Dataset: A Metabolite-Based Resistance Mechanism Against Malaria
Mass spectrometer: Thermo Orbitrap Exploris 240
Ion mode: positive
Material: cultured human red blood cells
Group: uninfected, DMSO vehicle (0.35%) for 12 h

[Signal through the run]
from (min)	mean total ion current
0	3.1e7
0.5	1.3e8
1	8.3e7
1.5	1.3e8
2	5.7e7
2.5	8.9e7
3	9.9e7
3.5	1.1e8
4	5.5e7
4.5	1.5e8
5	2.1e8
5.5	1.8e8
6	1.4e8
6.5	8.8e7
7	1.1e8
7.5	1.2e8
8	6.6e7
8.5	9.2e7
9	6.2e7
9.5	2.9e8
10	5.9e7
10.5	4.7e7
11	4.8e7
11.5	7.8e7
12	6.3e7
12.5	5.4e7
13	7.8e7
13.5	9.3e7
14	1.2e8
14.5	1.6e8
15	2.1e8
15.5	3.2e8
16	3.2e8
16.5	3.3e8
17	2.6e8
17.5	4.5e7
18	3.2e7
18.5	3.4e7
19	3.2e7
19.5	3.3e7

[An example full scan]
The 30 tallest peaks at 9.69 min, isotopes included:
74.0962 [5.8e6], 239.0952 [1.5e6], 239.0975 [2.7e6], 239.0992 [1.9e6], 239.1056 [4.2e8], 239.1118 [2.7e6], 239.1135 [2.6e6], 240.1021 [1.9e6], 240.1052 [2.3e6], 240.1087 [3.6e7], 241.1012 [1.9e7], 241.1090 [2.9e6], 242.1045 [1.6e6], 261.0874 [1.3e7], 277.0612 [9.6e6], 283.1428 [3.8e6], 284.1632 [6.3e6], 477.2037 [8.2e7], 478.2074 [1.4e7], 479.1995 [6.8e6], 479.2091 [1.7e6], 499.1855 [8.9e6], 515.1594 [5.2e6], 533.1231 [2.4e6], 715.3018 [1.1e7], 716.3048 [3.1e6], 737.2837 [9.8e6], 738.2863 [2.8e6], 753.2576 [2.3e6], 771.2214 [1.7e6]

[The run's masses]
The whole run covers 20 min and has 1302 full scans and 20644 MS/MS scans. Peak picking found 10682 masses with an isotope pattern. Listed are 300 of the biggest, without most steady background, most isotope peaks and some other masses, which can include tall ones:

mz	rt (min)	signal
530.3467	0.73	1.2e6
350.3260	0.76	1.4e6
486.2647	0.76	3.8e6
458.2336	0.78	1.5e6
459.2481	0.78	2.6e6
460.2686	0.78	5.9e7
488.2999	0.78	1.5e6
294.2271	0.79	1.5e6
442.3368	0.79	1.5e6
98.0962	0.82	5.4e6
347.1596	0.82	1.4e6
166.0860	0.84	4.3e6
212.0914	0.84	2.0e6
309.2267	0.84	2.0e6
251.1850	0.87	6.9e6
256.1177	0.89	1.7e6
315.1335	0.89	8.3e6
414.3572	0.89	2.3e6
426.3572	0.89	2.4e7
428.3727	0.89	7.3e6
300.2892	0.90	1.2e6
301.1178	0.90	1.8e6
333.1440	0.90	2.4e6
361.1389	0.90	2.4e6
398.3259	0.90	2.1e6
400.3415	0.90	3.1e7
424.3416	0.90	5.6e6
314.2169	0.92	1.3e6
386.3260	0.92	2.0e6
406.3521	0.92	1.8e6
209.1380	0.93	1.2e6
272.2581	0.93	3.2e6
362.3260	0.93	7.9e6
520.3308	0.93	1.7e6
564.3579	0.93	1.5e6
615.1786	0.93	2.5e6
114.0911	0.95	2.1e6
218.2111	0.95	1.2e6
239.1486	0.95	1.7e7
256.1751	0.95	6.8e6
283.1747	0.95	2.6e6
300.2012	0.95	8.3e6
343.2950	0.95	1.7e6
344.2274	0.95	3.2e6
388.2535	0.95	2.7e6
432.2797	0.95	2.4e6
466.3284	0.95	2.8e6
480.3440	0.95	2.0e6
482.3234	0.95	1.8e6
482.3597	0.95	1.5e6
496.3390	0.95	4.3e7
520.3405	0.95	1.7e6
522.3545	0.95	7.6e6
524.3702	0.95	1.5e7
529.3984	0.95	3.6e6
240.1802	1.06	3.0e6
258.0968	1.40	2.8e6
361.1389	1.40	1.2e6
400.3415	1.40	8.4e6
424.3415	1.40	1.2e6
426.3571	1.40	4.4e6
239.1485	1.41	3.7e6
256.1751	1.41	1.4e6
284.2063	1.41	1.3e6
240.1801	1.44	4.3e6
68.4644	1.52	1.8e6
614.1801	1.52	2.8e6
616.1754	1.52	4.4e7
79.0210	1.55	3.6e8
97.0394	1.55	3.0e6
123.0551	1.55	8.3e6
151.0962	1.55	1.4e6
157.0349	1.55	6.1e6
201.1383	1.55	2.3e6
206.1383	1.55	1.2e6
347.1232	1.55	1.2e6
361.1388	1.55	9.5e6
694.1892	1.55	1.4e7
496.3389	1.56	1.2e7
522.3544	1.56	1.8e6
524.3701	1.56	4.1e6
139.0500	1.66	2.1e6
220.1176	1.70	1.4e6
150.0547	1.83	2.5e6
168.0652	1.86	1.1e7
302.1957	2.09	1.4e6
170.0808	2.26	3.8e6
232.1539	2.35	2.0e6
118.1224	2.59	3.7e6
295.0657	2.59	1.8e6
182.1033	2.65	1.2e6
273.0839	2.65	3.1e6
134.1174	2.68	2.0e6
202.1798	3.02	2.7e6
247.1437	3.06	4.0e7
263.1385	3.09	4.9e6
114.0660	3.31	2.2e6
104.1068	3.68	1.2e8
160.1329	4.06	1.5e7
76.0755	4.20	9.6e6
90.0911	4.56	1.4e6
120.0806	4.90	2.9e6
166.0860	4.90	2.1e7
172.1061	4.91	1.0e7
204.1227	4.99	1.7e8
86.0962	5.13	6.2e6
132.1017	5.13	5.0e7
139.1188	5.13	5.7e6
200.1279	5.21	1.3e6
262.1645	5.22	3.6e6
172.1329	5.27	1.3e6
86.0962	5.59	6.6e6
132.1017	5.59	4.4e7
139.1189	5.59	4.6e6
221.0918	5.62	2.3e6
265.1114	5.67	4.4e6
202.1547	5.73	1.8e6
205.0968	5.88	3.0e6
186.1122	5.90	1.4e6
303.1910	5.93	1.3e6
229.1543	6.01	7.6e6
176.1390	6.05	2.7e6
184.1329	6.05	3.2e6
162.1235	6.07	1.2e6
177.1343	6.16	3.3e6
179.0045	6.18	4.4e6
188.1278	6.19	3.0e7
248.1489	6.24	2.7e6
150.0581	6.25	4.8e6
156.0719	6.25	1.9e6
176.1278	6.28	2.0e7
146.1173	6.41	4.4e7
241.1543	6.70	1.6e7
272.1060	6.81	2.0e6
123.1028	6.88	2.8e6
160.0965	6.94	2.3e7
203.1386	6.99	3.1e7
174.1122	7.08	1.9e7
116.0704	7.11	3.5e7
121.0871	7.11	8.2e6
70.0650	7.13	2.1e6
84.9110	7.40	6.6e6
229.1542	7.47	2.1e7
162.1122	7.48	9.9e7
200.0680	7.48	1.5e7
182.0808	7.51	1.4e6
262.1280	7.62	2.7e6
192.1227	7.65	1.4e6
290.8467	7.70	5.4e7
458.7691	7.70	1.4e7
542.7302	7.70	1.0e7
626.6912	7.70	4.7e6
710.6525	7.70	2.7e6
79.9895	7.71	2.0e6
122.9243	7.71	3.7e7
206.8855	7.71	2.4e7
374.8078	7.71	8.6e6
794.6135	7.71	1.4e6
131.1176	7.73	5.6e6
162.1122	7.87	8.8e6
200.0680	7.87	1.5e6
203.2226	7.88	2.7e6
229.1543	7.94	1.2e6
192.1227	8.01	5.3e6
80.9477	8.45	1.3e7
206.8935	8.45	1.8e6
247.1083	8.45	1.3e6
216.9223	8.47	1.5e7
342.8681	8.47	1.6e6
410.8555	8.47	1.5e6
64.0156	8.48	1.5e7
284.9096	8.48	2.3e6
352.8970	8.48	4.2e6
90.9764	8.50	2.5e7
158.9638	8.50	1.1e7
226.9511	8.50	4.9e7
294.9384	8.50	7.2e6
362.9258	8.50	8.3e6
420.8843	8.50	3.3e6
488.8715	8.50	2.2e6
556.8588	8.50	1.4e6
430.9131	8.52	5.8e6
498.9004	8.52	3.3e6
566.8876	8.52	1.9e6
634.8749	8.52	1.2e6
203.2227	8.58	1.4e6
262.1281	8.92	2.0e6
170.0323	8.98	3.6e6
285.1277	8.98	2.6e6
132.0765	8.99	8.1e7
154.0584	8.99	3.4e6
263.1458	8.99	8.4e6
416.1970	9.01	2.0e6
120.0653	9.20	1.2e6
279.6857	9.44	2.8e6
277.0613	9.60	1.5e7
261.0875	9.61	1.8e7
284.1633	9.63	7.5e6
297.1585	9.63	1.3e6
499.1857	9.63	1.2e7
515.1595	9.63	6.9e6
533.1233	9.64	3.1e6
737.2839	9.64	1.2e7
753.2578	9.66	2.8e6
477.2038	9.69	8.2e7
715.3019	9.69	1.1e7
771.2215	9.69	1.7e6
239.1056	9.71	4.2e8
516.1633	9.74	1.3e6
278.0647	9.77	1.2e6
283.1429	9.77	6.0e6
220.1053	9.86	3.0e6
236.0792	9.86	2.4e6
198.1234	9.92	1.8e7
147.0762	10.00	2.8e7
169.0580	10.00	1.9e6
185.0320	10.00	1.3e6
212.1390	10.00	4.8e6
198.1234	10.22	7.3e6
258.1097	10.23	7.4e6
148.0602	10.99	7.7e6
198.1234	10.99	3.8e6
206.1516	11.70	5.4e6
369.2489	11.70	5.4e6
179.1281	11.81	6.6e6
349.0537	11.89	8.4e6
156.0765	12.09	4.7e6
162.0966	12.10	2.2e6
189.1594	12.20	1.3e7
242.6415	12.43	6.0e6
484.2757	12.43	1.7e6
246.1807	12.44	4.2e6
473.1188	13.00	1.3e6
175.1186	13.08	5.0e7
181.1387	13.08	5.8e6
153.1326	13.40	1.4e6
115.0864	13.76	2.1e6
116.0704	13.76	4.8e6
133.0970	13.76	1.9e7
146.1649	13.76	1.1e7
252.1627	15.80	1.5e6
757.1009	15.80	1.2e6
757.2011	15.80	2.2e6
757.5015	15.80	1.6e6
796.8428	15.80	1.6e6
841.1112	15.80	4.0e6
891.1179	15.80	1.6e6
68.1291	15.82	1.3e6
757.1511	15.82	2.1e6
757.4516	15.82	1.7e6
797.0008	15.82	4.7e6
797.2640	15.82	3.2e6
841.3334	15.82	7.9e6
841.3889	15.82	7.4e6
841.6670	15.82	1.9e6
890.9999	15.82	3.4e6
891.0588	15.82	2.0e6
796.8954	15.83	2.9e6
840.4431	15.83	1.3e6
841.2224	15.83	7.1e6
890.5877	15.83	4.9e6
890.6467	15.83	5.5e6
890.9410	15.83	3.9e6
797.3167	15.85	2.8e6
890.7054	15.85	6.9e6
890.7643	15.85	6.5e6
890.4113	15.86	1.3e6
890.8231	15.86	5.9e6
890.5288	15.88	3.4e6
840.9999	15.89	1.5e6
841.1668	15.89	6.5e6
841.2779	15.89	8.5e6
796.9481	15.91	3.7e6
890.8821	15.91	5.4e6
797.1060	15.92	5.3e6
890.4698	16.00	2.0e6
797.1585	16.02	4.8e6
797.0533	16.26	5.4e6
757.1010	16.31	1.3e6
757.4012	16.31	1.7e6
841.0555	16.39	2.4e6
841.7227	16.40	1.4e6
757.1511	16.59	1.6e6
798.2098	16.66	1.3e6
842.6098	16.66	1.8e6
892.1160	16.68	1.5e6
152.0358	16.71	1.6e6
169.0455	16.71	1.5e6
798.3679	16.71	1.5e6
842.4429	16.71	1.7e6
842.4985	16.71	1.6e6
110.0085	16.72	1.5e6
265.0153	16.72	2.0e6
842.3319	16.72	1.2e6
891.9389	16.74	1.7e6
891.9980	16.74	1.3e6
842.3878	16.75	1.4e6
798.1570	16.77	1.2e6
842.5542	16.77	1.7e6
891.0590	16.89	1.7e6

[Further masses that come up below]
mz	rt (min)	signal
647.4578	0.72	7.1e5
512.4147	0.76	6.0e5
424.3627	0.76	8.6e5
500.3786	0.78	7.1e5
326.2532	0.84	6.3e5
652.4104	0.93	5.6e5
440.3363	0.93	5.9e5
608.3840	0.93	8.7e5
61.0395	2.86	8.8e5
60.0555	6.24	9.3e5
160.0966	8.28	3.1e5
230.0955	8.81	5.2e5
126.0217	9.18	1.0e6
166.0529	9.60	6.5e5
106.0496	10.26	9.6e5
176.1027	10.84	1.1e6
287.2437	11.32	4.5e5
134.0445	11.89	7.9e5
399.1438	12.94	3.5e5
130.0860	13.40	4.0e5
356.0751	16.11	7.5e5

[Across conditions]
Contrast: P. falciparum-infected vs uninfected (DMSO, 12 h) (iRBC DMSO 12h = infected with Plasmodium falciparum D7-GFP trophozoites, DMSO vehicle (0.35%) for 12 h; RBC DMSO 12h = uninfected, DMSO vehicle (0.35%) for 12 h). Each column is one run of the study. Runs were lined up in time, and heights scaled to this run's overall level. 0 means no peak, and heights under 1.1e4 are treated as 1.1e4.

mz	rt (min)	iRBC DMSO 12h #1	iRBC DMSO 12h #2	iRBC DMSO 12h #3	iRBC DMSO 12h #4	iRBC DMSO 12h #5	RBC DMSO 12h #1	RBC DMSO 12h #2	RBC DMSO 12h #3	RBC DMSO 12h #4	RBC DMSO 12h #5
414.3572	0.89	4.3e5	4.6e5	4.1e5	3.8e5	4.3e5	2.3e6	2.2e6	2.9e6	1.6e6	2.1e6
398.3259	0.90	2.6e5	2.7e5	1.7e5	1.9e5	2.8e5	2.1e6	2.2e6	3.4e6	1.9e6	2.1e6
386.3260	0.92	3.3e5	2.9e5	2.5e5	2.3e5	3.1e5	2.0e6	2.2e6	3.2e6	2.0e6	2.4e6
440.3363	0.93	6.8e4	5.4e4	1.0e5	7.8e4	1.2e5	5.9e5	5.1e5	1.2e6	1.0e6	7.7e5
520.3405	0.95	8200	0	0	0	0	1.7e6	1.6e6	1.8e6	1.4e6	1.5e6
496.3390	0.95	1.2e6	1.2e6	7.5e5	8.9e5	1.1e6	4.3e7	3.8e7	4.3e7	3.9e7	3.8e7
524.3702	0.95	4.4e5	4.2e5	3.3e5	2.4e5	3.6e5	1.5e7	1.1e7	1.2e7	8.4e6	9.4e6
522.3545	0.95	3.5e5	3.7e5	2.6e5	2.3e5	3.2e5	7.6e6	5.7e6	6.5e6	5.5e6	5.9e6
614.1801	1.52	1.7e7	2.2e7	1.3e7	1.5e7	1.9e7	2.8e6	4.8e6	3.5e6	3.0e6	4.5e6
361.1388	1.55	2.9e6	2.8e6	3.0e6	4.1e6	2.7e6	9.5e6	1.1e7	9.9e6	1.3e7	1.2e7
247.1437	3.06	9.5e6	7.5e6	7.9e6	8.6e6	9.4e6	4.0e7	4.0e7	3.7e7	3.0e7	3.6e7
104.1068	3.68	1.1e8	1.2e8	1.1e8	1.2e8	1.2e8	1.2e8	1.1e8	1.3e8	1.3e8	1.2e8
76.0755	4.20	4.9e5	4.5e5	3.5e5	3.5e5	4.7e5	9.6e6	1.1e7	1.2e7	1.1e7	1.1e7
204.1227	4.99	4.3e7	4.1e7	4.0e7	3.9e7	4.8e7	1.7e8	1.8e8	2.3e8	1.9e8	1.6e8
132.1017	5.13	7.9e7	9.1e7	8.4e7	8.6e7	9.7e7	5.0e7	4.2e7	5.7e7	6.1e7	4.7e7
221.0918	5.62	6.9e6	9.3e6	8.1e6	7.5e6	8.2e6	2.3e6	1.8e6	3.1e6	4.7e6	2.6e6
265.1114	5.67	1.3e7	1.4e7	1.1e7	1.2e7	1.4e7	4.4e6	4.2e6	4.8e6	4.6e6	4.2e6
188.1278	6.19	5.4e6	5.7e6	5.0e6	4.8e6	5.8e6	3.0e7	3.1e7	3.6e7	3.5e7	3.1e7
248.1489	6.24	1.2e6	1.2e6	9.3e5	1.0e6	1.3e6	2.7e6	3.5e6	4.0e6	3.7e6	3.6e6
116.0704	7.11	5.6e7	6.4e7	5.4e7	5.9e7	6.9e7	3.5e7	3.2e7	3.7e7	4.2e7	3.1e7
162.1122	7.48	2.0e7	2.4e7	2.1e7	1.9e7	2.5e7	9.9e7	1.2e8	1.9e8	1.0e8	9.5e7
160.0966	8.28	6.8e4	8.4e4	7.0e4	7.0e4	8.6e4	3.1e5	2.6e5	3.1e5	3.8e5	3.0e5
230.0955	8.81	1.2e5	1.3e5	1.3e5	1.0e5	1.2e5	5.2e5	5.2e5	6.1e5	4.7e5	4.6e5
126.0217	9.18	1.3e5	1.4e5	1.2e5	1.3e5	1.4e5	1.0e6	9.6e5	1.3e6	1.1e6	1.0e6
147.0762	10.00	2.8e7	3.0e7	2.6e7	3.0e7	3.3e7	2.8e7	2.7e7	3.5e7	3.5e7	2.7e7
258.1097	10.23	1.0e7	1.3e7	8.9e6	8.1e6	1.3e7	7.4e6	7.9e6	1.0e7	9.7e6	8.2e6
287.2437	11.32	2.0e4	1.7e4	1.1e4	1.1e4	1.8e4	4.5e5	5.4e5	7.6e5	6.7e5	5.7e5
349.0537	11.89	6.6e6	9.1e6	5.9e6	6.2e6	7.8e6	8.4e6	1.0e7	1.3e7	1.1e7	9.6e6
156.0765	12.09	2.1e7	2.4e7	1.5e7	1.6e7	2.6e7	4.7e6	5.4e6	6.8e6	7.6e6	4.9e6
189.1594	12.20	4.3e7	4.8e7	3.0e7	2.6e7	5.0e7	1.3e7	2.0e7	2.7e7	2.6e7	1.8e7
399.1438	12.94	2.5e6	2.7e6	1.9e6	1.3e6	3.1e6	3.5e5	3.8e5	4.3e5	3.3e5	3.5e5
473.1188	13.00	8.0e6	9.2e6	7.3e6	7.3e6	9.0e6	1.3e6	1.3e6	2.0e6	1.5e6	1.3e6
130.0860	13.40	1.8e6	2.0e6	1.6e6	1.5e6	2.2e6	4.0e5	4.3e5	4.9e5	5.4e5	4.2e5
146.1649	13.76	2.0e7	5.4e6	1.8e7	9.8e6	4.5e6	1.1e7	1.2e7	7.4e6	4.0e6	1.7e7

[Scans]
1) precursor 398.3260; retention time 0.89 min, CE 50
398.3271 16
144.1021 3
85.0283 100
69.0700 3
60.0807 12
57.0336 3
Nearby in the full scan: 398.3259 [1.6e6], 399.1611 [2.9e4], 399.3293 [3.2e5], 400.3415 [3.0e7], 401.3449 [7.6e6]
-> Lipid: CAR 16:1 (C23H43NO4, [M+H]+).
Assigned peaks: 398.3271 precursor; 85.0283 C4H5O2+; 60.0807 C3H10N+

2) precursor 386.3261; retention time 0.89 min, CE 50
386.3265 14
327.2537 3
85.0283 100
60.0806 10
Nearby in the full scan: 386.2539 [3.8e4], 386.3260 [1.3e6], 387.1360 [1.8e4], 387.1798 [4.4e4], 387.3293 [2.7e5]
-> [M+H]+ of CAR 15:0, C22H43NO4 (rule-based lipid annotation).
Assigned peaks: 386.3265 precursor; 85.0283 C4H5O2+; 60.0806 C3H10N+

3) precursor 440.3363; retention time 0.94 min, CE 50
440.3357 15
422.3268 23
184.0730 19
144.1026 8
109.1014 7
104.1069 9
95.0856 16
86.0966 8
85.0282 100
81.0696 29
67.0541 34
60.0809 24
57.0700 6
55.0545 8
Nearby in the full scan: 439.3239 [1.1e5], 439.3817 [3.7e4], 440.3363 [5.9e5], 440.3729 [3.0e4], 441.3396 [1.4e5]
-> Level 3: CAR 18:2;O | C25H45NO5 | [M+H]+.
Assigned peaks: 440.3357 precursor; 422.3268 C25H44NO4+; 144.1026 C7H14NO2+; 109.1014 C8H13+; 104.1069 C5H14NO+; 95.0856 C7H11+; 86.0966 C5H12N+; 85.0282 C4H5O2+; 81.0696 C6H9+; 67.0541 C5H7+; 60.0809 C3H10N+; 57.0700 C4H9+; 55.0545 C4H7+

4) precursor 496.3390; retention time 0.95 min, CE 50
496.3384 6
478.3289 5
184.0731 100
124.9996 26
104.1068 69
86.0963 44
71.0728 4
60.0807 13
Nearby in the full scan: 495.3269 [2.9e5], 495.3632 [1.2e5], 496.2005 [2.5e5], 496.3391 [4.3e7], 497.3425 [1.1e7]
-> lysophosphatidylcholine; LPC 16:0; C24H50NO7P; [M+H]+. The spectrum gives chain length, not branching or attachment site.
Assigned peaks: 496.3384 precursor; 478.3289 C24H49NO6P+; 184.0731 C5H15NO4P+; 124.9996 C2H6O4P+; 104.1068 C5H14NO+; 86.0963 C5H12N+; 60.0807 C3H10N+

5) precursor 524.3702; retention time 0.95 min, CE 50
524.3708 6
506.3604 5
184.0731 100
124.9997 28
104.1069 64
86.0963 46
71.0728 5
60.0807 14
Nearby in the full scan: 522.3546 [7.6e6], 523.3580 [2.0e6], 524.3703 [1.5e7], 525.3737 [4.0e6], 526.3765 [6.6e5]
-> LPC 18:0, C26H54NO7P, [M+H]+; lysophosphatidylcholine by its class-specific fragments. Branching and the place of the chain on the backbone are not determined.
Assigned peaks: 524.3708 precursor; 506.3604 C26H53NO6P+; 184.0731 C5H15NO4P+; 124.9997 C2H6O4P+; 104.1069 C5H14NO+; 86.0963 C5H12N+; 60.0807 C3H10N+

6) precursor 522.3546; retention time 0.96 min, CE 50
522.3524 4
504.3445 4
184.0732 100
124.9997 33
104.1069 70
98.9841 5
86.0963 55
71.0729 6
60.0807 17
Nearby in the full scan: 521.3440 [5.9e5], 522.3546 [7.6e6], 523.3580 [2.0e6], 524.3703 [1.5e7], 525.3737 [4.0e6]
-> lysophosphatidylcholine; LPC 18:1; C26H52NO7P; [M+H]+. Double-bond position and branching are not determined.
Assigned peaks: 522.3524 precursor; 184.0732 C5H15NO4P+; 124.9997 C2H6O4P+; 104.1069 C5H14NO+; 98.9841 H4O4P+; 86.0963 C5H12N+; 60.0807 C3H10N+

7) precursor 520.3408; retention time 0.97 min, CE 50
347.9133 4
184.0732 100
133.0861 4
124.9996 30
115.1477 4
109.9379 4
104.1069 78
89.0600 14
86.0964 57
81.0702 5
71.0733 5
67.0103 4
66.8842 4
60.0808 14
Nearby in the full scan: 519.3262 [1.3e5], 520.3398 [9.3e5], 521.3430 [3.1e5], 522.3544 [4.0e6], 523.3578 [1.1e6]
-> lysophosphatidylcholine; LPC 18:2; C26H50NO7P; [M+H]+.
Assigned peaks: 184.0732 C5H15NO4P+; 124.9996 C2H6O4P+; 115.1477 C8H19+; 104.1069 C5H14NO+; 86.0964 C5H12N+; 81.0702 C6H9+; 60.0808 C3H10N+

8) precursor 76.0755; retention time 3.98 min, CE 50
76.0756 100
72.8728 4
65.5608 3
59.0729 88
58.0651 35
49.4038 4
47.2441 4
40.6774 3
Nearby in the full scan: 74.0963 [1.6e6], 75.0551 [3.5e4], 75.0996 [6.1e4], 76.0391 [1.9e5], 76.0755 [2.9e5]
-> C3H9NO, seen as [M+H]+; assigned to Trimethylamine N-oxide, C[N+](C)(C)[O-]. Estimated probability 0.90.
Candidates for C3H9NO [M+H]+, with the chance of each: Trimethylamine N-oxide, C[N+](C)(C)[O-] (0.90); none of these (0.10)
Assigned peaks: 76.0756 precursor; 58.0651 C3H8N+

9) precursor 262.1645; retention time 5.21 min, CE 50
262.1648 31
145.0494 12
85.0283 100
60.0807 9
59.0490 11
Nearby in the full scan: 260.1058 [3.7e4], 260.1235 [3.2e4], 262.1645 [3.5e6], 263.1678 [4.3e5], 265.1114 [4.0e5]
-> acylcarnitine; CAR 5:0;O; C12H23NO5; [M+H]+.
Assigned peaks: 262.1648 precursor; 145.0494 C6H9O4+; 85.0283 C4H5O2+; 60.0807 C3H10N+; 59.0490 C3H7O+

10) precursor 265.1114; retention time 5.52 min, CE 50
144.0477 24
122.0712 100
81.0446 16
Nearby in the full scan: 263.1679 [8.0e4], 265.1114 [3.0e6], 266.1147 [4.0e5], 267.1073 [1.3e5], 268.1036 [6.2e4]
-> [M]+, C12H17N4OS, Cc1ncc(C[n+]2csc(CCO)c2C)c(=N)[nH]1, Thiamine [level 2].
Assigned peaks: 144.0477 C6H10NOS+; 122.0712 C6H8N3+ from *Cc1cnc(C)[nH]c1=N; 81.0446 C4H5N2+

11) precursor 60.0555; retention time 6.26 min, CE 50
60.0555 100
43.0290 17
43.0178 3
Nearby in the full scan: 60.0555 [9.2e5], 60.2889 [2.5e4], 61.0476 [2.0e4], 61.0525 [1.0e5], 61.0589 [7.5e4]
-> Likely Guanidine, N=C(N)N (CH5N3, [M+H]+). Estimated probability 0.79.
Candidates for CH5N3 [M+H]+, with the chance of each: Guanidine, N=C(N)N (0.79); none of these (0.21)

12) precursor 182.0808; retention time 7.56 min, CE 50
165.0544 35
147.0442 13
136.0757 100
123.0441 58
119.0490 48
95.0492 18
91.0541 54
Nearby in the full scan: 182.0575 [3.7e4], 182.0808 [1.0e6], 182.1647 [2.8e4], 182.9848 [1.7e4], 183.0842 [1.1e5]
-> Level 2: Tyrosine | C9H11NO3 | [M+H]+ | NC(Cc1ccc(O)cc1)C(=O)O.
Assigned peaks: 165.0544 C9H9O3+; 147.0442 C9H7O2+; 136.0757 C8H10NO+; 123.0441 C7H7O2+; 119.0490 C8H7O+; 95.0492 C6H7O+; 91.0541 C7H7+

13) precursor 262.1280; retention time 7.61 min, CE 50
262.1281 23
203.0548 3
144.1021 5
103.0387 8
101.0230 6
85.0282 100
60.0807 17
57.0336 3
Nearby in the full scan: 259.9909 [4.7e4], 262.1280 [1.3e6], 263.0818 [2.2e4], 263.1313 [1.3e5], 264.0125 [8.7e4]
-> CAR 4:1;O2, C11H19NO6, [M+H]+ (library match).
Assigned peaks: 262.1281 precursor; 203.0548 C8H11O6+; 144.1021 C7H14NO2+; 103.0387 C4H7O3+; 101.0230 C4H5O3+; 85.0282 C4H5O2+; 60.0807 C3H10N+; 57.0336 C3H5O+

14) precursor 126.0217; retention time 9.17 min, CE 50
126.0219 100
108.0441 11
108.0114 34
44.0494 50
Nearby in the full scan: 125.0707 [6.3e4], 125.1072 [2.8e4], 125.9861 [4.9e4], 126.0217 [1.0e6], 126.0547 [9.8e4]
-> C2H7NO3S, seen as [M+H]+; assigned to Taurine, NCCS(=O)(=O)O. Estimated probability 0.96. Likely class: Organic sulfonic acids and derivatives.
Candidates for C2H7NO3S [M+H]+, with the chance of each: Taurine, NCCS(=O)(=O)O (0.96); none of these (0.04)
Assigned peaks: 126.0219 precursor; 108.0114 C2H6NO2S+; 44.0494 C2H6N+

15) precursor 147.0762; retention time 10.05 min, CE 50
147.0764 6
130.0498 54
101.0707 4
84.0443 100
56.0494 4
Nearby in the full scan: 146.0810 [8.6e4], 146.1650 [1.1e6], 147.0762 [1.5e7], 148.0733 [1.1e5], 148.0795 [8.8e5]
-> [M+H]+, C5H10N2O3, N=C(O)CCC(N)C(=O)O, Glutamine [level 2].
Assigned peaks: 147.0764 precursor; 130.0498 C5H8NO3+; 101.0707 C4H9N2O+; 84.0443 C4H6NO+; 56.0494 C3H6N+

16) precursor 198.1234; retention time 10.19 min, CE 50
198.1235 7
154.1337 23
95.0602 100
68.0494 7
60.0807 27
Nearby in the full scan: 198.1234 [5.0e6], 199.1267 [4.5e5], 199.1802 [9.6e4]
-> Likely Hercynine, C[N+](C)(C)C(Cc1cnc[nH]1)C(=O)[O-] (C9H15N3O2, [M+H]+). Estimated probability 0.71.
Candidates for C9H15N3O2 [M+H]+, with the chance of each: Hercynine, C[N+](C)(C)C(Cc1cnc[nH]1)C(=O)[O-] (0.71); none of these (0.29)
Assigned peaks: 198.1235 precursor; 154.1337 C8H16N3+; 95.0602 C5H7N2+; 68.0494 C4H6N+; 60.0807 C3H10N+ protonated trimethylamine

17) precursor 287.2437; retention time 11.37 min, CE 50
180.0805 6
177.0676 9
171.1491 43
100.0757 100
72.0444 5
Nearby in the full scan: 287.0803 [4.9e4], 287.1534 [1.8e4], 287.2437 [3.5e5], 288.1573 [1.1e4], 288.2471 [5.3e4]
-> Tentatively N1,N12-Diacetylspermine, CC(=O)NCCCNCCCCNCCCNC(C)=O (C14H30N4O2, [M+H]+). Estimated probability 0.67.
Candidates for C14H30N4O2 [M+H]+, with the chance of each: N1,N12-Diacetylspermine, CC(=O)NCCCNCCCCNCCCNC(C)=O (0.67); none of these (0.33)
Assigned peaks: 171.1491 C9H19N2O+; 100.0757 C5H10NO+; 72.0444 C3H6NO+

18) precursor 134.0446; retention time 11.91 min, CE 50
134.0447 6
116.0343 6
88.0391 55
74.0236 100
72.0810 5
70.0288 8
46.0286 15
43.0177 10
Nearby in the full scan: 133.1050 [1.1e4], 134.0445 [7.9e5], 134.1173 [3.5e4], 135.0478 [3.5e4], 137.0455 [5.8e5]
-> [M+H]+ of Aspartic acid (C4H7NO4); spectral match. NC(CC(=O)O)C(=O)O.
Assigned peaks: 134.0447 precursor; 116.0343 C4H6NO3+; 88.0391 C3H6NO2+; 74.0236 C2H4NO2+; 70.0288 C3H4NO+; 46.0286 CH4NO+; 43.0177 C2H3O+

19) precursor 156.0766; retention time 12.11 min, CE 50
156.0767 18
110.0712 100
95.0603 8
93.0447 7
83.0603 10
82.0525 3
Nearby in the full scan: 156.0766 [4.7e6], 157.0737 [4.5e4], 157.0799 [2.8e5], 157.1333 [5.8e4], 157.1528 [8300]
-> C6H9N3O2, seen as [M+H]+. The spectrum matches histidine, NC(Cc1cnc[nH]1)C(=O)O (MSI level 2).
Assigned peaks: 156.0767 precursor; 110.0712 C5H8N3+ histidine immonium; 95.0603 C5H7N2+; 93.0447 C5H5N2+; 83.0603 C4H7N2+ from *Cc1cnc[nH]1

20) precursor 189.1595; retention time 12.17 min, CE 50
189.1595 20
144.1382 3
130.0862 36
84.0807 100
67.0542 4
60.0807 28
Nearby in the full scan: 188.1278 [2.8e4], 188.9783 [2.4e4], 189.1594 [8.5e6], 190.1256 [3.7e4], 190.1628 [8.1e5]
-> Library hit: Nepsilon,nepsilon,nepsilon-trimethyllysine; C9H20N2O2; [M+H]+; [O-]C(=O)C(N)CCCC[N+](C)(C)C.
Assigned peaks: 189.1595 precursor; 144.1382 C8H18NO+; 130.0862 C6H12NO2+; 84.0807 C5H10N+; 67.0542 C5H7+; 60.0807 C3H10N+ protonated trimethylamine

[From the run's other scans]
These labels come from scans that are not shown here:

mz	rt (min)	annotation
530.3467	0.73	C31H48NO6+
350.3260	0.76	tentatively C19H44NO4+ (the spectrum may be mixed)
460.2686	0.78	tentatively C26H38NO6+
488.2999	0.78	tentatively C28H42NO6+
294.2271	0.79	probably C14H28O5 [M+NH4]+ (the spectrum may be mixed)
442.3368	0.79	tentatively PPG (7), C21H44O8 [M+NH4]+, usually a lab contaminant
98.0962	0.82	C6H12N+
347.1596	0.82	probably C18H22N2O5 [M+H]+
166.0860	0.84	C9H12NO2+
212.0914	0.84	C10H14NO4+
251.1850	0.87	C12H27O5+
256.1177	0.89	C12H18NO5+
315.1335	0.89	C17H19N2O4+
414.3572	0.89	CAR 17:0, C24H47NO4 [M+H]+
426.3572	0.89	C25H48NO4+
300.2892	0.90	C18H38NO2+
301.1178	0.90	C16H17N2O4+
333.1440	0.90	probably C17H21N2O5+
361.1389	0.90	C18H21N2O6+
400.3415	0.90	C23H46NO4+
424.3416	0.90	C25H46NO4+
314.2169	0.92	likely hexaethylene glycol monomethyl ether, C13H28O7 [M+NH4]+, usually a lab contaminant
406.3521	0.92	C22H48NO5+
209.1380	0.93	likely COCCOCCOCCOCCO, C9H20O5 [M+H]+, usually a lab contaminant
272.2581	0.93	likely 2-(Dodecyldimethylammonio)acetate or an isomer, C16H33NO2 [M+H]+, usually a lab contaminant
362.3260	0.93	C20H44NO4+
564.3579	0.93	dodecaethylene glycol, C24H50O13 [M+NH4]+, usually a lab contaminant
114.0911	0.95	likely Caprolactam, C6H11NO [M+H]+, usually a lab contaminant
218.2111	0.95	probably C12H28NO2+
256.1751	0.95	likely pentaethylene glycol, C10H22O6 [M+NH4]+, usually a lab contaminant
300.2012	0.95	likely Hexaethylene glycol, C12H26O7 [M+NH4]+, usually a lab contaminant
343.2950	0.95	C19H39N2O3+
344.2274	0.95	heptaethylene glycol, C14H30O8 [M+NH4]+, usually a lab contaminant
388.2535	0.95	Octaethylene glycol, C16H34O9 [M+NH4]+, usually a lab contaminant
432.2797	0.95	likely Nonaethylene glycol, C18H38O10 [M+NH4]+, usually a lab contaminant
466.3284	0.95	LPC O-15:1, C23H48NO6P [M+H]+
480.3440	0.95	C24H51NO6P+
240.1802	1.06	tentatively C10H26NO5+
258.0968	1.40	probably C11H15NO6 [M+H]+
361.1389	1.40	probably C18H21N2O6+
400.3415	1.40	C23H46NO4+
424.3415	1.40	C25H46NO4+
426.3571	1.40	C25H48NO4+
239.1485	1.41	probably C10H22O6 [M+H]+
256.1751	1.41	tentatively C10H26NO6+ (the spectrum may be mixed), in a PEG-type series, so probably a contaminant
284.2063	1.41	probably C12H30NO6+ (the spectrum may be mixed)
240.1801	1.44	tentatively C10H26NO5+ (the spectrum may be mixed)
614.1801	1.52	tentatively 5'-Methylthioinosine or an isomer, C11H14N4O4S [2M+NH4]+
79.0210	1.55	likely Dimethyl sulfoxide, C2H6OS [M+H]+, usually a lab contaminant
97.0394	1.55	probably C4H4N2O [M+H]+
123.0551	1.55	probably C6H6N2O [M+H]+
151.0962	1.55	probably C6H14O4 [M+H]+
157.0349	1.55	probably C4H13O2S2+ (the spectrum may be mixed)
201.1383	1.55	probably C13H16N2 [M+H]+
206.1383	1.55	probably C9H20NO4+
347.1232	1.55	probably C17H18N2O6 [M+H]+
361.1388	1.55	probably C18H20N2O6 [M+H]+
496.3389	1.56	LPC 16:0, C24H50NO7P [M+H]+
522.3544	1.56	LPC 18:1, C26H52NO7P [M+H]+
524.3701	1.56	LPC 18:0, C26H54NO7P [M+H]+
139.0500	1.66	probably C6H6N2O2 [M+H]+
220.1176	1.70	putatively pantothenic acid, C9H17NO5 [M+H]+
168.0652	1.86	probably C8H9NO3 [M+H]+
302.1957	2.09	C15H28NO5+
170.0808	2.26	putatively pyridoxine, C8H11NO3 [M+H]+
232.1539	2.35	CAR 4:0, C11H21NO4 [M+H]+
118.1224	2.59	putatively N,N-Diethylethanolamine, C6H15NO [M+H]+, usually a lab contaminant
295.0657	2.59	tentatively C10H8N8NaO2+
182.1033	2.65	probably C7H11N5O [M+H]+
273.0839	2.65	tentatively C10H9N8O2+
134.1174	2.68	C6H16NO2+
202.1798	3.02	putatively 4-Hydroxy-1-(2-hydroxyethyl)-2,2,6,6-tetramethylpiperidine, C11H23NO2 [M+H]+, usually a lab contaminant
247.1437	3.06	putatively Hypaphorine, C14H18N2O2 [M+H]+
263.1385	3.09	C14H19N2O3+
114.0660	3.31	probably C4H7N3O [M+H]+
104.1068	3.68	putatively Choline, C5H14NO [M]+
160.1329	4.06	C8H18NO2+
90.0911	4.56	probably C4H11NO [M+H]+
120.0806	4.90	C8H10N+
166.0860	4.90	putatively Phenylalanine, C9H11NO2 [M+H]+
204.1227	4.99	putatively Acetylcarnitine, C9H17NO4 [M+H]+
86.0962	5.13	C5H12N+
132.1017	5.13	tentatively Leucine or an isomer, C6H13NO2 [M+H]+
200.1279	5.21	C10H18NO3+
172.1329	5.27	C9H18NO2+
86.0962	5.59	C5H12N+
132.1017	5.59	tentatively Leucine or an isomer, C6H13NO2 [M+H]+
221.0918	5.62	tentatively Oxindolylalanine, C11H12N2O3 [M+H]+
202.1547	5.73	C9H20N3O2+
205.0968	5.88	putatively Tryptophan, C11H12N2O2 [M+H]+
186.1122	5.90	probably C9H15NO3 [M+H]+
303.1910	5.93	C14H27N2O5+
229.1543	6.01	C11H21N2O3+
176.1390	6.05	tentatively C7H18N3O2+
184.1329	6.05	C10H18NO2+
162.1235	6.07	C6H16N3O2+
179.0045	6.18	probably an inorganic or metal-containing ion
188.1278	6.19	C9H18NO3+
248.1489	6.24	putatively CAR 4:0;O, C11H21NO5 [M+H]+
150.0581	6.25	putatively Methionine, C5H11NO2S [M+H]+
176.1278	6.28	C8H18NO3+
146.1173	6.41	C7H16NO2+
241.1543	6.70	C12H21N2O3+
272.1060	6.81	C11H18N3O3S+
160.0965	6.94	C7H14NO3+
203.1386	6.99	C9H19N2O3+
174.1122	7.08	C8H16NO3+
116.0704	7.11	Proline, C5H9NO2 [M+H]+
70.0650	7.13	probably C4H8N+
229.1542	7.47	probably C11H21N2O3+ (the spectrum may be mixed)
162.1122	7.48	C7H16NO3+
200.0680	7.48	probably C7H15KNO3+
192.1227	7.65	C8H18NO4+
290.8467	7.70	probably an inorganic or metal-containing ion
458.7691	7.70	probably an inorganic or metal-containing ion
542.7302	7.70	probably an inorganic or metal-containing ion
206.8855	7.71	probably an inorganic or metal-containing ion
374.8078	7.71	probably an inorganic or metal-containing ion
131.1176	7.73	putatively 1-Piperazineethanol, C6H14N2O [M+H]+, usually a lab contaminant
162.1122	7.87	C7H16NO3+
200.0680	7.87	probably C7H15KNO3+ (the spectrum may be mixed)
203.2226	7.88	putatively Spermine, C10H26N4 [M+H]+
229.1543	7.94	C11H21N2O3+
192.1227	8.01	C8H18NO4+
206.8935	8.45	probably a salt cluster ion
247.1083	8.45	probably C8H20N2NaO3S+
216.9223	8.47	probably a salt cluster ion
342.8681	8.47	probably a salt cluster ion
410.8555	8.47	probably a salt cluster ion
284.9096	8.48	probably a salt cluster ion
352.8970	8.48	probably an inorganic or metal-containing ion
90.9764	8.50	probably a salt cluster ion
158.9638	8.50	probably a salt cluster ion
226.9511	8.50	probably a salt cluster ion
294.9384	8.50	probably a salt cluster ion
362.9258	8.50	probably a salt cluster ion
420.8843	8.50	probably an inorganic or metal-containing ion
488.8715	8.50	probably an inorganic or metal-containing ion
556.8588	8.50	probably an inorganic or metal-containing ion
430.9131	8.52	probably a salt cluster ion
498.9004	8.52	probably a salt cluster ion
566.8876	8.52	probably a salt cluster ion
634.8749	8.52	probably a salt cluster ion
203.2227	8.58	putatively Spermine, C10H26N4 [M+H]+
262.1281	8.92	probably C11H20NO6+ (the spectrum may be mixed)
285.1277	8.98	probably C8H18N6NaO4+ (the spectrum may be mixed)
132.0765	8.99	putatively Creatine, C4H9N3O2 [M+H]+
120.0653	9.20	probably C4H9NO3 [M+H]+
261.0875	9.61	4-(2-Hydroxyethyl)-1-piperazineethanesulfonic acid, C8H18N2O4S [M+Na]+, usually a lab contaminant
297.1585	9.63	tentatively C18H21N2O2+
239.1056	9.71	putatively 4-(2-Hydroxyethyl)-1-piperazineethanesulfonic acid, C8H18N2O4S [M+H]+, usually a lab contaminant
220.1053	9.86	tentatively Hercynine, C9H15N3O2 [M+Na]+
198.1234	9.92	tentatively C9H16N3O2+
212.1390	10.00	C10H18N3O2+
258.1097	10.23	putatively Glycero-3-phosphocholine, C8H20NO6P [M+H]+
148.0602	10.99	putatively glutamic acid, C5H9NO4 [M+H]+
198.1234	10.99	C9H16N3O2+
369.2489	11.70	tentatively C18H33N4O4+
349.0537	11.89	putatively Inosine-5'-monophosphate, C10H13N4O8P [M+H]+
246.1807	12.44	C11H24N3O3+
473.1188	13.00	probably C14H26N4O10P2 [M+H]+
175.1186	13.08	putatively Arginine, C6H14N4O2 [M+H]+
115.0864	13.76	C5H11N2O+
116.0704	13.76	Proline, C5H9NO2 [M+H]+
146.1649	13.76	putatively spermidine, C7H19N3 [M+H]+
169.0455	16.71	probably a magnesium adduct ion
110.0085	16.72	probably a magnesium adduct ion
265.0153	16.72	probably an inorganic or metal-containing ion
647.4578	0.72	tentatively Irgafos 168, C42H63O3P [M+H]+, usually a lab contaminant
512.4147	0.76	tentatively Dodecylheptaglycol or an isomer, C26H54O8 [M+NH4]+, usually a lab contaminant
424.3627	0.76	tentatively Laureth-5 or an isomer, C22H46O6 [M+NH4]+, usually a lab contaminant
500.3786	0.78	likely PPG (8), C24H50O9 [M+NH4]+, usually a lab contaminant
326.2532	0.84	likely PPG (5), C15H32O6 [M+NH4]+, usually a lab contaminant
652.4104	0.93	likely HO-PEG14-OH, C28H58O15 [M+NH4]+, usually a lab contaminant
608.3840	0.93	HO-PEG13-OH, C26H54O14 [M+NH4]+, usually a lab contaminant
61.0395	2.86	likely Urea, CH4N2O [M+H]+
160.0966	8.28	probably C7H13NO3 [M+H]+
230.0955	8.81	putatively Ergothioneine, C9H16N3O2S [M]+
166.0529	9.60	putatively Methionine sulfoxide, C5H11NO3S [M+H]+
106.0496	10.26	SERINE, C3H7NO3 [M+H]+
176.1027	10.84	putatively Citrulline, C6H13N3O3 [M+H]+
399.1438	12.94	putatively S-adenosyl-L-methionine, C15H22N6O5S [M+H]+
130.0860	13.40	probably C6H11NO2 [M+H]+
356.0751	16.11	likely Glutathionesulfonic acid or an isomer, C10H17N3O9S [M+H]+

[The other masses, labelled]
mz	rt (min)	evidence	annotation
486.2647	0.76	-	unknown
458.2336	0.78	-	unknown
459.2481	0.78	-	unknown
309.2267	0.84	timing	probably [M+H]+ of the molecule that gives 326.2532 (likely PPG (5)), usually a lab contaminant
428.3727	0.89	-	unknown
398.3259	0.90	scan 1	CAR 16:1, C23H43NO4 [M+H]+
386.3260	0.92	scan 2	CAR 15:0, C22H43NO4 [M+H]+
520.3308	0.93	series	likely an ethoxylated polymer, in a series with steps of C2H4O
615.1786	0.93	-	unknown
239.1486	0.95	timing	probably [M+H]+ of the molecule that gives 256.1751 (likely pentaethylene glycol), usually a lab contaminant
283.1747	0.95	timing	probably [M+H]+ of the molecule that gives 300.2012 (likely Hexaethylene glycol), usually a lab contaminant
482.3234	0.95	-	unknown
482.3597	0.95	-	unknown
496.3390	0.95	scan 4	LPC 16:0, C24H50NO7P [M+H]+
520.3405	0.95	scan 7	LPC 18:2, C26H50NO7P [M+H]+
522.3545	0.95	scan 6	LPC 18:1, C26H52NO7P [M+H]+
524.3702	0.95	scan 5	LPC 18:0, C26H54NO7P [M+H]+
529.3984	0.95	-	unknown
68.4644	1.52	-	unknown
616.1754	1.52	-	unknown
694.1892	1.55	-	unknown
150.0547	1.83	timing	probably [M+H-H2O]+ of the molecule that gives 168.0652 (C8H9NO3)
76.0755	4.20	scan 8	Trimethylamine N-oxide, C3H9NO [M+H]+
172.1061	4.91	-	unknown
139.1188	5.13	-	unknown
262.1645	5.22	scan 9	CAR 5:0;O, C12H23NO5 [M+H]+
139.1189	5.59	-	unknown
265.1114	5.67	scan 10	putatively Thiamine, C12H17N4OS [M]+
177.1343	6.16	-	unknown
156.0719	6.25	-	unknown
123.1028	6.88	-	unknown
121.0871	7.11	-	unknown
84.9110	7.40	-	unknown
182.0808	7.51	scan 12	putatively Tyrosine, C9H11NO3 [M+H]+
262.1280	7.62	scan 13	putatively CAR 4:1;O2, C11H19NO6 [M+H]+
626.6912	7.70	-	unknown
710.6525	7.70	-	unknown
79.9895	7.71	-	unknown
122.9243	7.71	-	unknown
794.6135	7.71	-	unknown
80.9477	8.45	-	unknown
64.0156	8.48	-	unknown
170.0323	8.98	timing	probably [M+K]+ of the molecule that gives 132.0765 (putatively Creatine)
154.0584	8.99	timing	probably [M+Na]+ of the molecule that gives 132.0765 (putatively Creatine)
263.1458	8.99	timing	probably [2M+H]+ of the molecule that gives 132.0765 (putatively Creatine)
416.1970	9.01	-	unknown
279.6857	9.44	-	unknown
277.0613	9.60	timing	probably [M+K]+ of the molecule that gives 261.0875 (C8H18N2O4S), usually a lab contaminant
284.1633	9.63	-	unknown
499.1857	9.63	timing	probably [2M+Na]+ of the molecule that gives 261.0875 (C8H18N2O4S), usually a lab contaminant
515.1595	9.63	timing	probably [2M+K]+ of the molecule that gives 261.0875 (C8H18N2O4S), usually a lab contaminant
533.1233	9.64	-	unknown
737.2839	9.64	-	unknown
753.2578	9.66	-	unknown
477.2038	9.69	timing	probably [2M+H]+ of the molecule that gives 239.1056 (C8H18N2O4S), usually a lab contaminant
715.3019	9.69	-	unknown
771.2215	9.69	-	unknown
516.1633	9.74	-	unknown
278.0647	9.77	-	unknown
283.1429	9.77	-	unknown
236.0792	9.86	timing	probably [M+K]+ of the molecule that gives 220.1053 (tentatively Hercynine)
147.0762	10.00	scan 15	putatively Glutamine, C5H10N2O3 [M+H]+
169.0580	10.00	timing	probably [M+Na]+ of the molecule that gives 147.0762 (putatively Glutamine)
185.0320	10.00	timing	probably [M+K]+ of the molecule that gives 147.0762 (putatively Glutamine)
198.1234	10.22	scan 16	likely Hercynine, C9H15N3O2 [M+H]+
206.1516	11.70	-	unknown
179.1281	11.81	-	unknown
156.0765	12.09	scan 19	putatively histidine, C6H9N3O2 [M+H]+
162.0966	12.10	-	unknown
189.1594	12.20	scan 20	putatively Nepsilon,nepsilon,nepsilon-trimethyllysine, C9H20N2O2 [M+H]+
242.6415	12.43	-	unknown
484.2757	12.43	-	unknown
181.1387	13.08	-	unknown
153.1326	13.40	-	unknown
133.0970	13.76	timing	probably [M+NH4]+ of the molecule that gives 116.0704 (Proline)
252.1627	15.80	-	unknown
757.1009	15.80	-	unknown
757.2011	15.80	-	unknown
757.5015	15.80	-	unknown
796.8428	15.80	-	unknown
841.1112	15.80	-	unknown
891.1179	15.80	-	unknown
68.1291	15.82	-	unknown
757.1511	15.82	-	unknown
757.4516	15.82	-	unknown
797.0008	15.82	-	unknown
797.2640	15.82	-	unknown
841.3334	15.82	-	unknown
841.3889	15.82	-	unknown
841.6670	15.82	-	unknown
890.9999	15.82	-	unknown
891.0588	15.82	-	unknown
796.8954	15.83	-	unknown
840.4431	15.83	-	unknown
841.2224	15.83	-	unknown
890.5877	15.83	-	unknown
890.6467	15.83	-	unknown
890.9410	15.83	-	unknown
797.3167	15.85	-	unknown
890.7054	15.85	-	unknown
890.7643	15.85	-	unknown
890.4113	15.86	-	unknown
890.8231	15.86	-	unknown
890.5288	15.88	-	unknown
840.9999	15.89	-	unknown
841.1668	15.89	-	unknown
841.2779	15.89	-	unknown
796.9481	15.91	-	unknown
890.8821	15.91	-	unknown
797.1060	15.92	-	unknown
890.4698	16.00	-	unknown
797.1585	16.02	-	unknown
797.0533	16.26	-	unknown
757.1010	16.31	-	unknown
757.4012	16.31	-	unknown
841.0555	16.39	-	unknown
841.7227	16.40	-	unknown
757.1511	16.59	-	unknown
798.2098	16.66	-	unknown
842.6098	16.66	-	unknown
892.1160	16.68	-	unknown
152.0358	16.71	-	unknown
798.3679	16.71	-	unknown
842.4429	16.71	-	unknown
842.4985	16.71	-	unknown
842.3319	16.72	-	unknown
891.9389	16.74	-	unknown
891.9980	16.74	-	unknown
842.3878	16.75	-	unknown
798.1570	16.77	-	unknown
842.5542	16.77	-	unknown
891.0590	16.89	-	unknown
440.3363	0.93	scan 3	CAR 18:2;O, C25H45NO5 [M+H]+
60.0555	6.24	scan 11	likely Guanidine, CH5N3 [M+H]+
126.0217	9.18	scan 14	Taurine, C2H7NO3S [M+H]+
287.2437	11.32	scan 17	tentatively N1,N12-Diacetylspermine, C14H30N4O2 [M+H]+
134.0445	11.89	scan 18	putatively Aspartic acid, C4H7NO4 [M+H]+

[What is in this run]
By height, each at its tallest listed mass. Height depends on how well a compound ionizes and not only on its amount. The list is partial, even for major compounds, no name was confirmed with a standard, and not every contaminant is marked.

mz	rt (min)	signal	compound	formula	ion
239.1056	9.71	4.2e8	putatively 4-(2-Hydroxyethyl)-1-piperazineethanesulfonic acid, usually a lab contaminant	C8H18N2O4S	[M+H]+
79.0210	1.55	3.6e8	likely Dimethyl sulfoxide, usually a lab contaminant	C2H6OS	[M+H]+
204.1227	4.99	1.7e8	putatively Acetylcarnitine	C9H17NO4	[M+H]+
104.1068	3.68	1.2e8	putatively Choline	C5H14NO	[M]+
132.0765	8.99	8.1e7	putatively Creatine	C4H9N3O2	[M+H]+
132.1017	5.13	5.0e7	tentatively Leucine or an isomer	C6H13NO2	[M+H]+
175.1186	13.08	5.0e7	putatively Arginine	C6H14N4O2	[M+H]+
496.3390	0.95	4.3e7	LPC 16:0	C24H50NO7P	[M+H]+
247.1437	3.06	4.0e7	putatively Hypaphorine	C14H18N2O2	[M+H]+
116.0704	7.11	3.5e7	Proline	C5H9NO2	[M+H]+
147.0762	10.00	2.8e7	putatively Glutamine	C5H10N2O3	[M+H]+
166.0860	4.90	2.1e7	putatively Phenylalanine	C9H11NO2	[M+H]+
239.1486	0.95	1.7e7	likely pentaethylene glycol, usually a lab contaminant	C10H22O6	probably [M+H]+
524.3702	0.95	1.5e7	LPC 18:0	C26H54NO7P	[M+H]+
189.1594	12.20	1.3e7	putatively Nepsilon,nepsilon,nepsilon-trimethyllysine	C9H20N2O2	[M+H]+
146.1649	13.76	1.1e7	putatively spermidine	C7H19N3	[M+H]+
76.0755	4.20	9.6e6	Trimethylamine N-oxide	C3H9NO	[M+H]+
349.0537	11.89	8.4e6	putatively Inosine-5'-monophosphate	C10H13N4O8P	[M+H]+
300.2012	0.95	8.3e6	likely Hexaethylene glycol, usually a lab contaminant	C12H26O7	[M+NH4]+
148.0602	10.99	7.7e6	putatively glutamic acid	C5H9NO4	[M+H]+
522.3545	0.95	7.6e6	LPC 18:1	C26H52NO7P	[M+H]+
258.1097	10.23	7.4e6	putatively Glycero-3-phosphocholine	C8H20NO6P	[M+H]+
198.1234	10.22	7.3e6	likely Hercynine	C9H15N3O2	[M+H]+
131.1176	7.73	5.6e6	putatively 1-Piperazineethanol, usually a lab contaminant	C6H14N2O	[M+H]+
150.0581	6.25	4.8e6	putatively Methionine	C5H11NO2S	[M+H]+
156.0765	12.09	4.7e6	putatively histidine	C6H9N3O2	[M+H]+
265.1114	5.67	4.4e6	putatively Thiamine	C12H17N4OS	[M]+
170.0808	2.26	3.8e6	putatively pyridoxine	C8H11NO3	[M+H]+
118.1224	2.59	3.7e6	putatively N,N-Diethylethanolamine, usually a lab contaminant	C6H15NO	[M+H]+
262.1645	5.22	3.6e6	CAR 5:0;O	C12H23NO5	[M+H]+
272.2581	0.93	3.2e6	likely 2-(Dodecyldimethylammonio)acetate or an isomer, usually a lab contaminant	C16H33NO2	[M+H]+
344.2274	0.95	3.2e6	heptaethylene glycol, usually a lab contaminant	C14H30O8	[M+NH4]+
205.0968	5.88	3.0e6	putatively Tryptophan	C11H12N2O2	[M+H]+
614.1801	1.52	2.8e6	tentatively 5'-Methylthioinosine or an isomer	C11H14N4O4S	[2M+NH4]+
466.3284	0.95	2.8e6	LPC O-15:1	C23H48NO6P	[M+H]+
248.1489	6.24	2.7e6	putatively CAR 4:0;O	C11H21NO5	[M+H]+
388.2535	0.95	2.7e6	Octaethylene glycol, usually a lab contaminant	C16H34O9	[M+NH4]+
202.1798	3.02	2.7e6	putatively 4-Hydroxy-1-(2-hydroxyethyl)-2,2,6,6-tetramethylpiperidine, usually a lab contaminant	C11H23NO2	[M+H]+
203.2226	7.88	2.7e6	putatively Spermine	C10H26N4	[M+H]+
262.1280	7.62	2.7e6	putatively CAR 4:1;O2	C11H19NO6	[M+H]+
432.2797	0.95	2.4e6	likely Nonaethylene glycol, usually a lab contaminant	C18H38O10	[M+NH4]+
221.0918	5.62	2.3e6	tentatively Oxindolylalanine	C11H12N2O3	[M+H]+
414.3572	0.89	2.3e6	CAR 17:0	C24H47NO4	[M+H]+
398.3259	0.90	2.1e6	CAR 16:1	C23H43NO4	[M+H]+
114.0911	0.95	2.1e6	likely Caprolactam, usually a lab contaminant	C6H11NO	[M+H]+
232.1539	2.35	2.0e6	CAR 4:0	C11H21NO4	[M+H]+
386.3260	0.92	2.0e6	CAR 15:0	C22H43NO4	[M+H]+
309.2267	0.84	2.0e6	likely PPG (5), usually a lab contaminant	C15H32O6	probably [M+H]+
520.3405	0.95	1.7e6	LPC 18:2	C26H50NO7P	[M+H]+
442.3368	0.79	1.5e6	tentatively PPG (7), usually a lab contaminant	C21H44O8	[M+NH4]+
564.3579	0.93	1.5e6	dodecaethylene glycol, usually a lab contaminant	C24H50O13	[M+NH4]+
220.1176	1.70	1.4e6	putatively pantothenic acid	C9H17NO5	[M+H]+
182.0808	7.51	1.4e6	putatively Tyrosine	C9H11NO3	[M+H]+
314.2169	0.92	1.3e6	likely hexaethylene glycol monomethyl ether, usually a lab contaminant	C13H28O7	[M+NH4]+
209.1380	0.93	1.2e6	likely COCCOCCOCCOCCO, usually a lab contaminant	C9H20O5	[M+H]+
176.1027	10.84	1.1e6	putatively Citrulline	C6H13N3O3	[M+H]+
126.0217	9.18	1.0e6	Taurine	C2H7NO3S	[M+H]+
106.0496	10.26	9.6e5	SERINE	C3H7NO3	[M+H]+
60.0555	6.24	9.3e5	likely Guanidine	CH5N3	[M+H]+
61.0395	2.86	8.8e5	likely Urea	CH4N2O	[M+H]+
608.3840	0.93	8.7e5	HO-PEG13-OH, usually a lab contaminant	C26H54O14	[M+NH4]+
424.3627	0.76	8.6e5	tentatively Laureth-5 or an isomer, usually a lab contaminant	C22H46O6	[M+NH4]+
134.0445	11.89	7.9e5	putatively Aspartic acid	C4H7NO4	[M+H]+
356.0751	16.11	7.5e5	likely Glutathionesulfonic acid or an isomer	C10H17N3O9S	[M+H]+
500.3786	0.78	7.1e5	likely PPG (8), usually a lab contaminant	C24H50O9	[M+NH4]+
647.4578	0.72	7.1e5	tentatively Irgafos 168, usually a lab contaminant	C42H63O3P	[M+H]+
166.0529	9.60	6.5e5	putatively Methionine sulfoxide	C5H11NO3S	[M+H]+
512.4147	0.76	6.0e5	tentatively Dodecylheptaglycol or an isomer, usually a lab contaminant	C26H54O8	[M+NH4]+
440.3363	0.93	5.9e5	CAR 18:2;O	C25H45NO5	[M+H]+
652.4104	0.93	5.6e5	likely HO-PEG14-OH, usually a lab contaminant	C28H58O15	[M+NH4]+

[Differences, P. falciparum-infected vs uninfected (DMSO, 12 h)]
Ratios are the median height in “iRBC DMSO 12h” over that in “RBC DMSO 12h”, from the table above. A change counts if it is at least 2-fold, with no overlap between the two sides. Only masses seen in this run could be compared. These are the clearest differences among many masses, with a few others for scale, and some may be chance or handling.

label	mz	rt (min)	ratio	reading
putatively S-adenosyl-L-methionine, C15H22N6O5S [M+H]+	399.1438	12.94	7.1	more in iRBC DMSO 12h
probably C14H26N4O10P2 [M+H]+	473.1188	13.00	6.2	more in iRBC DMSO 12h
tentatively 5'-Methylthioinosine or an isomer, C11H14N4O4S [2M+NH4]+	614.1801	1.52	4.9	more in iRBC DMSO 12h
probably C6H11NO2 [M+H]+	130.0860	13.40	4.2	more in iRBC DMSO 12h
putatively histidine, C6H9N3O2 [M+H]+	156.0765	12.09	3.9	more in iRBC DMSO 12h
tentatively Oxindolylalanine, C11H12N2O3 [M+H]+	221.0918	5.62	3.1	more in iRBC DMSO 12h
putatively Thiamine, C12H17N4OS [M]+	265.1114	5.67	3	more in iRBC DMSO 12h
putatively Nepsilon,nepsilon,nepsilon-trimethyllysine, C9H20N2O2 [M+H]+	189.1594	12.20	2.1	not clearly different
tentatively Leucine or an isomer, C6H13NO2 [M+H]+	132.1017	5.13	1.7	not clearly different
Proline, C5H9NO2 [M+H]+	116.0704	7.11	1.7	not clearly different
putatively Glycero-3-phosphocholine, C8H20NO6P [M+H]+	258.1097	10.23	1.2	not clearly different
putatively Glutamine, C5H10N2O3 [M+H]+	147.0762	10.00	1.1	not clearly different
putatively Choline, C5H14NO [M]+	104.1068	3.68	1	not clearly different
putatively spermidine, C7H19N3 [M+H]+	146.1649	13.76	0.89	not clearly different
putatively Inosine-5'-monophosphate, C10H13N4O8P [M+H]+	349.0537	11.89	0.66	not clearly different
putatively CAR 4:0;O, C11H21NO5 [M+H]+	248.1489	6.24	0.33	less in iRBC DMSO 12h
probably C18H20N2O6 [M+H]+	361.1388	1.55	0.26	less in iRBC DMSO 12h
putatively Hypaphorine, C14H18N2O2 [M+H]+	247.1437	3.06	0.23	less in iRBC DMSO 12h
putatively Ergothioneine, C9H16N3O2S [M]+	230.0955	8.81	0.23	less in iRBC DMSO 12h
putatively Acetylcarnitine, C9H17NO4 [M+H]+	204.1227	4.99	0.23	less in iRBC DMSO 12h
probably C7H13NO3 [M+H]+	160.0966	8.28	0.23	less in iRBC DMSO 12h
C7H16NO3+	162.1122	7.48	0.21	less in iRBC DMSO 12h
CAR 17:0, C24H47NO4 [M+H]+	414.3572	0.89	0.2	less in iRBC DMSO 12h
C9H18NO3+	188.1278	6.19	0.17	less in iRBC DMSO 12h
CAR 15:0, C22H43NO4 [M+H]+	386.3260	0.92	0.13	less in iRBC DMSO 12h
Taurine, C2H7NO3S [M+H]+	126.0217	9.18	0.13	less in iRBC DMSO 12h
CAR 16:1, C23H43NO4 [M+H]+	398.3259	0.90	0.12	less in iRBC DMSO 12h
CAR 18:2;O, C25H45NO5 [M+H]+	440.3363	0.93	0.1	less in iRBC DMSO 12h
LPC 18:1, C26H52NO7P [M+H]+	522.3545	0.95	0.054	less in iRBC DMSO 12h
Trimethylamine N-oxide, C3H9NO [M+H]+	76.0755	4.20	0.041	less in iRBC DMSO 12h
LPC 18:0, C26H54NO7P [M+H]+	524.3702	0.95	0.033	less in iRBC DMSO 12h
tentatively N1,N12-Diacetylspermine, C14H30N4O2 [M+H]+	287.2437	11.32	0.03	less in iRBC DMSO 12h
LPC 16:0, C24H50NO7P [M+H]+	496.3390	0.95	0.028	less in iRBC DMSO 12h
LPC 18:2, C26H50NO7P [M+H]+	520.3405	0.95	under 0.0069	less in iRBC DMSO 12h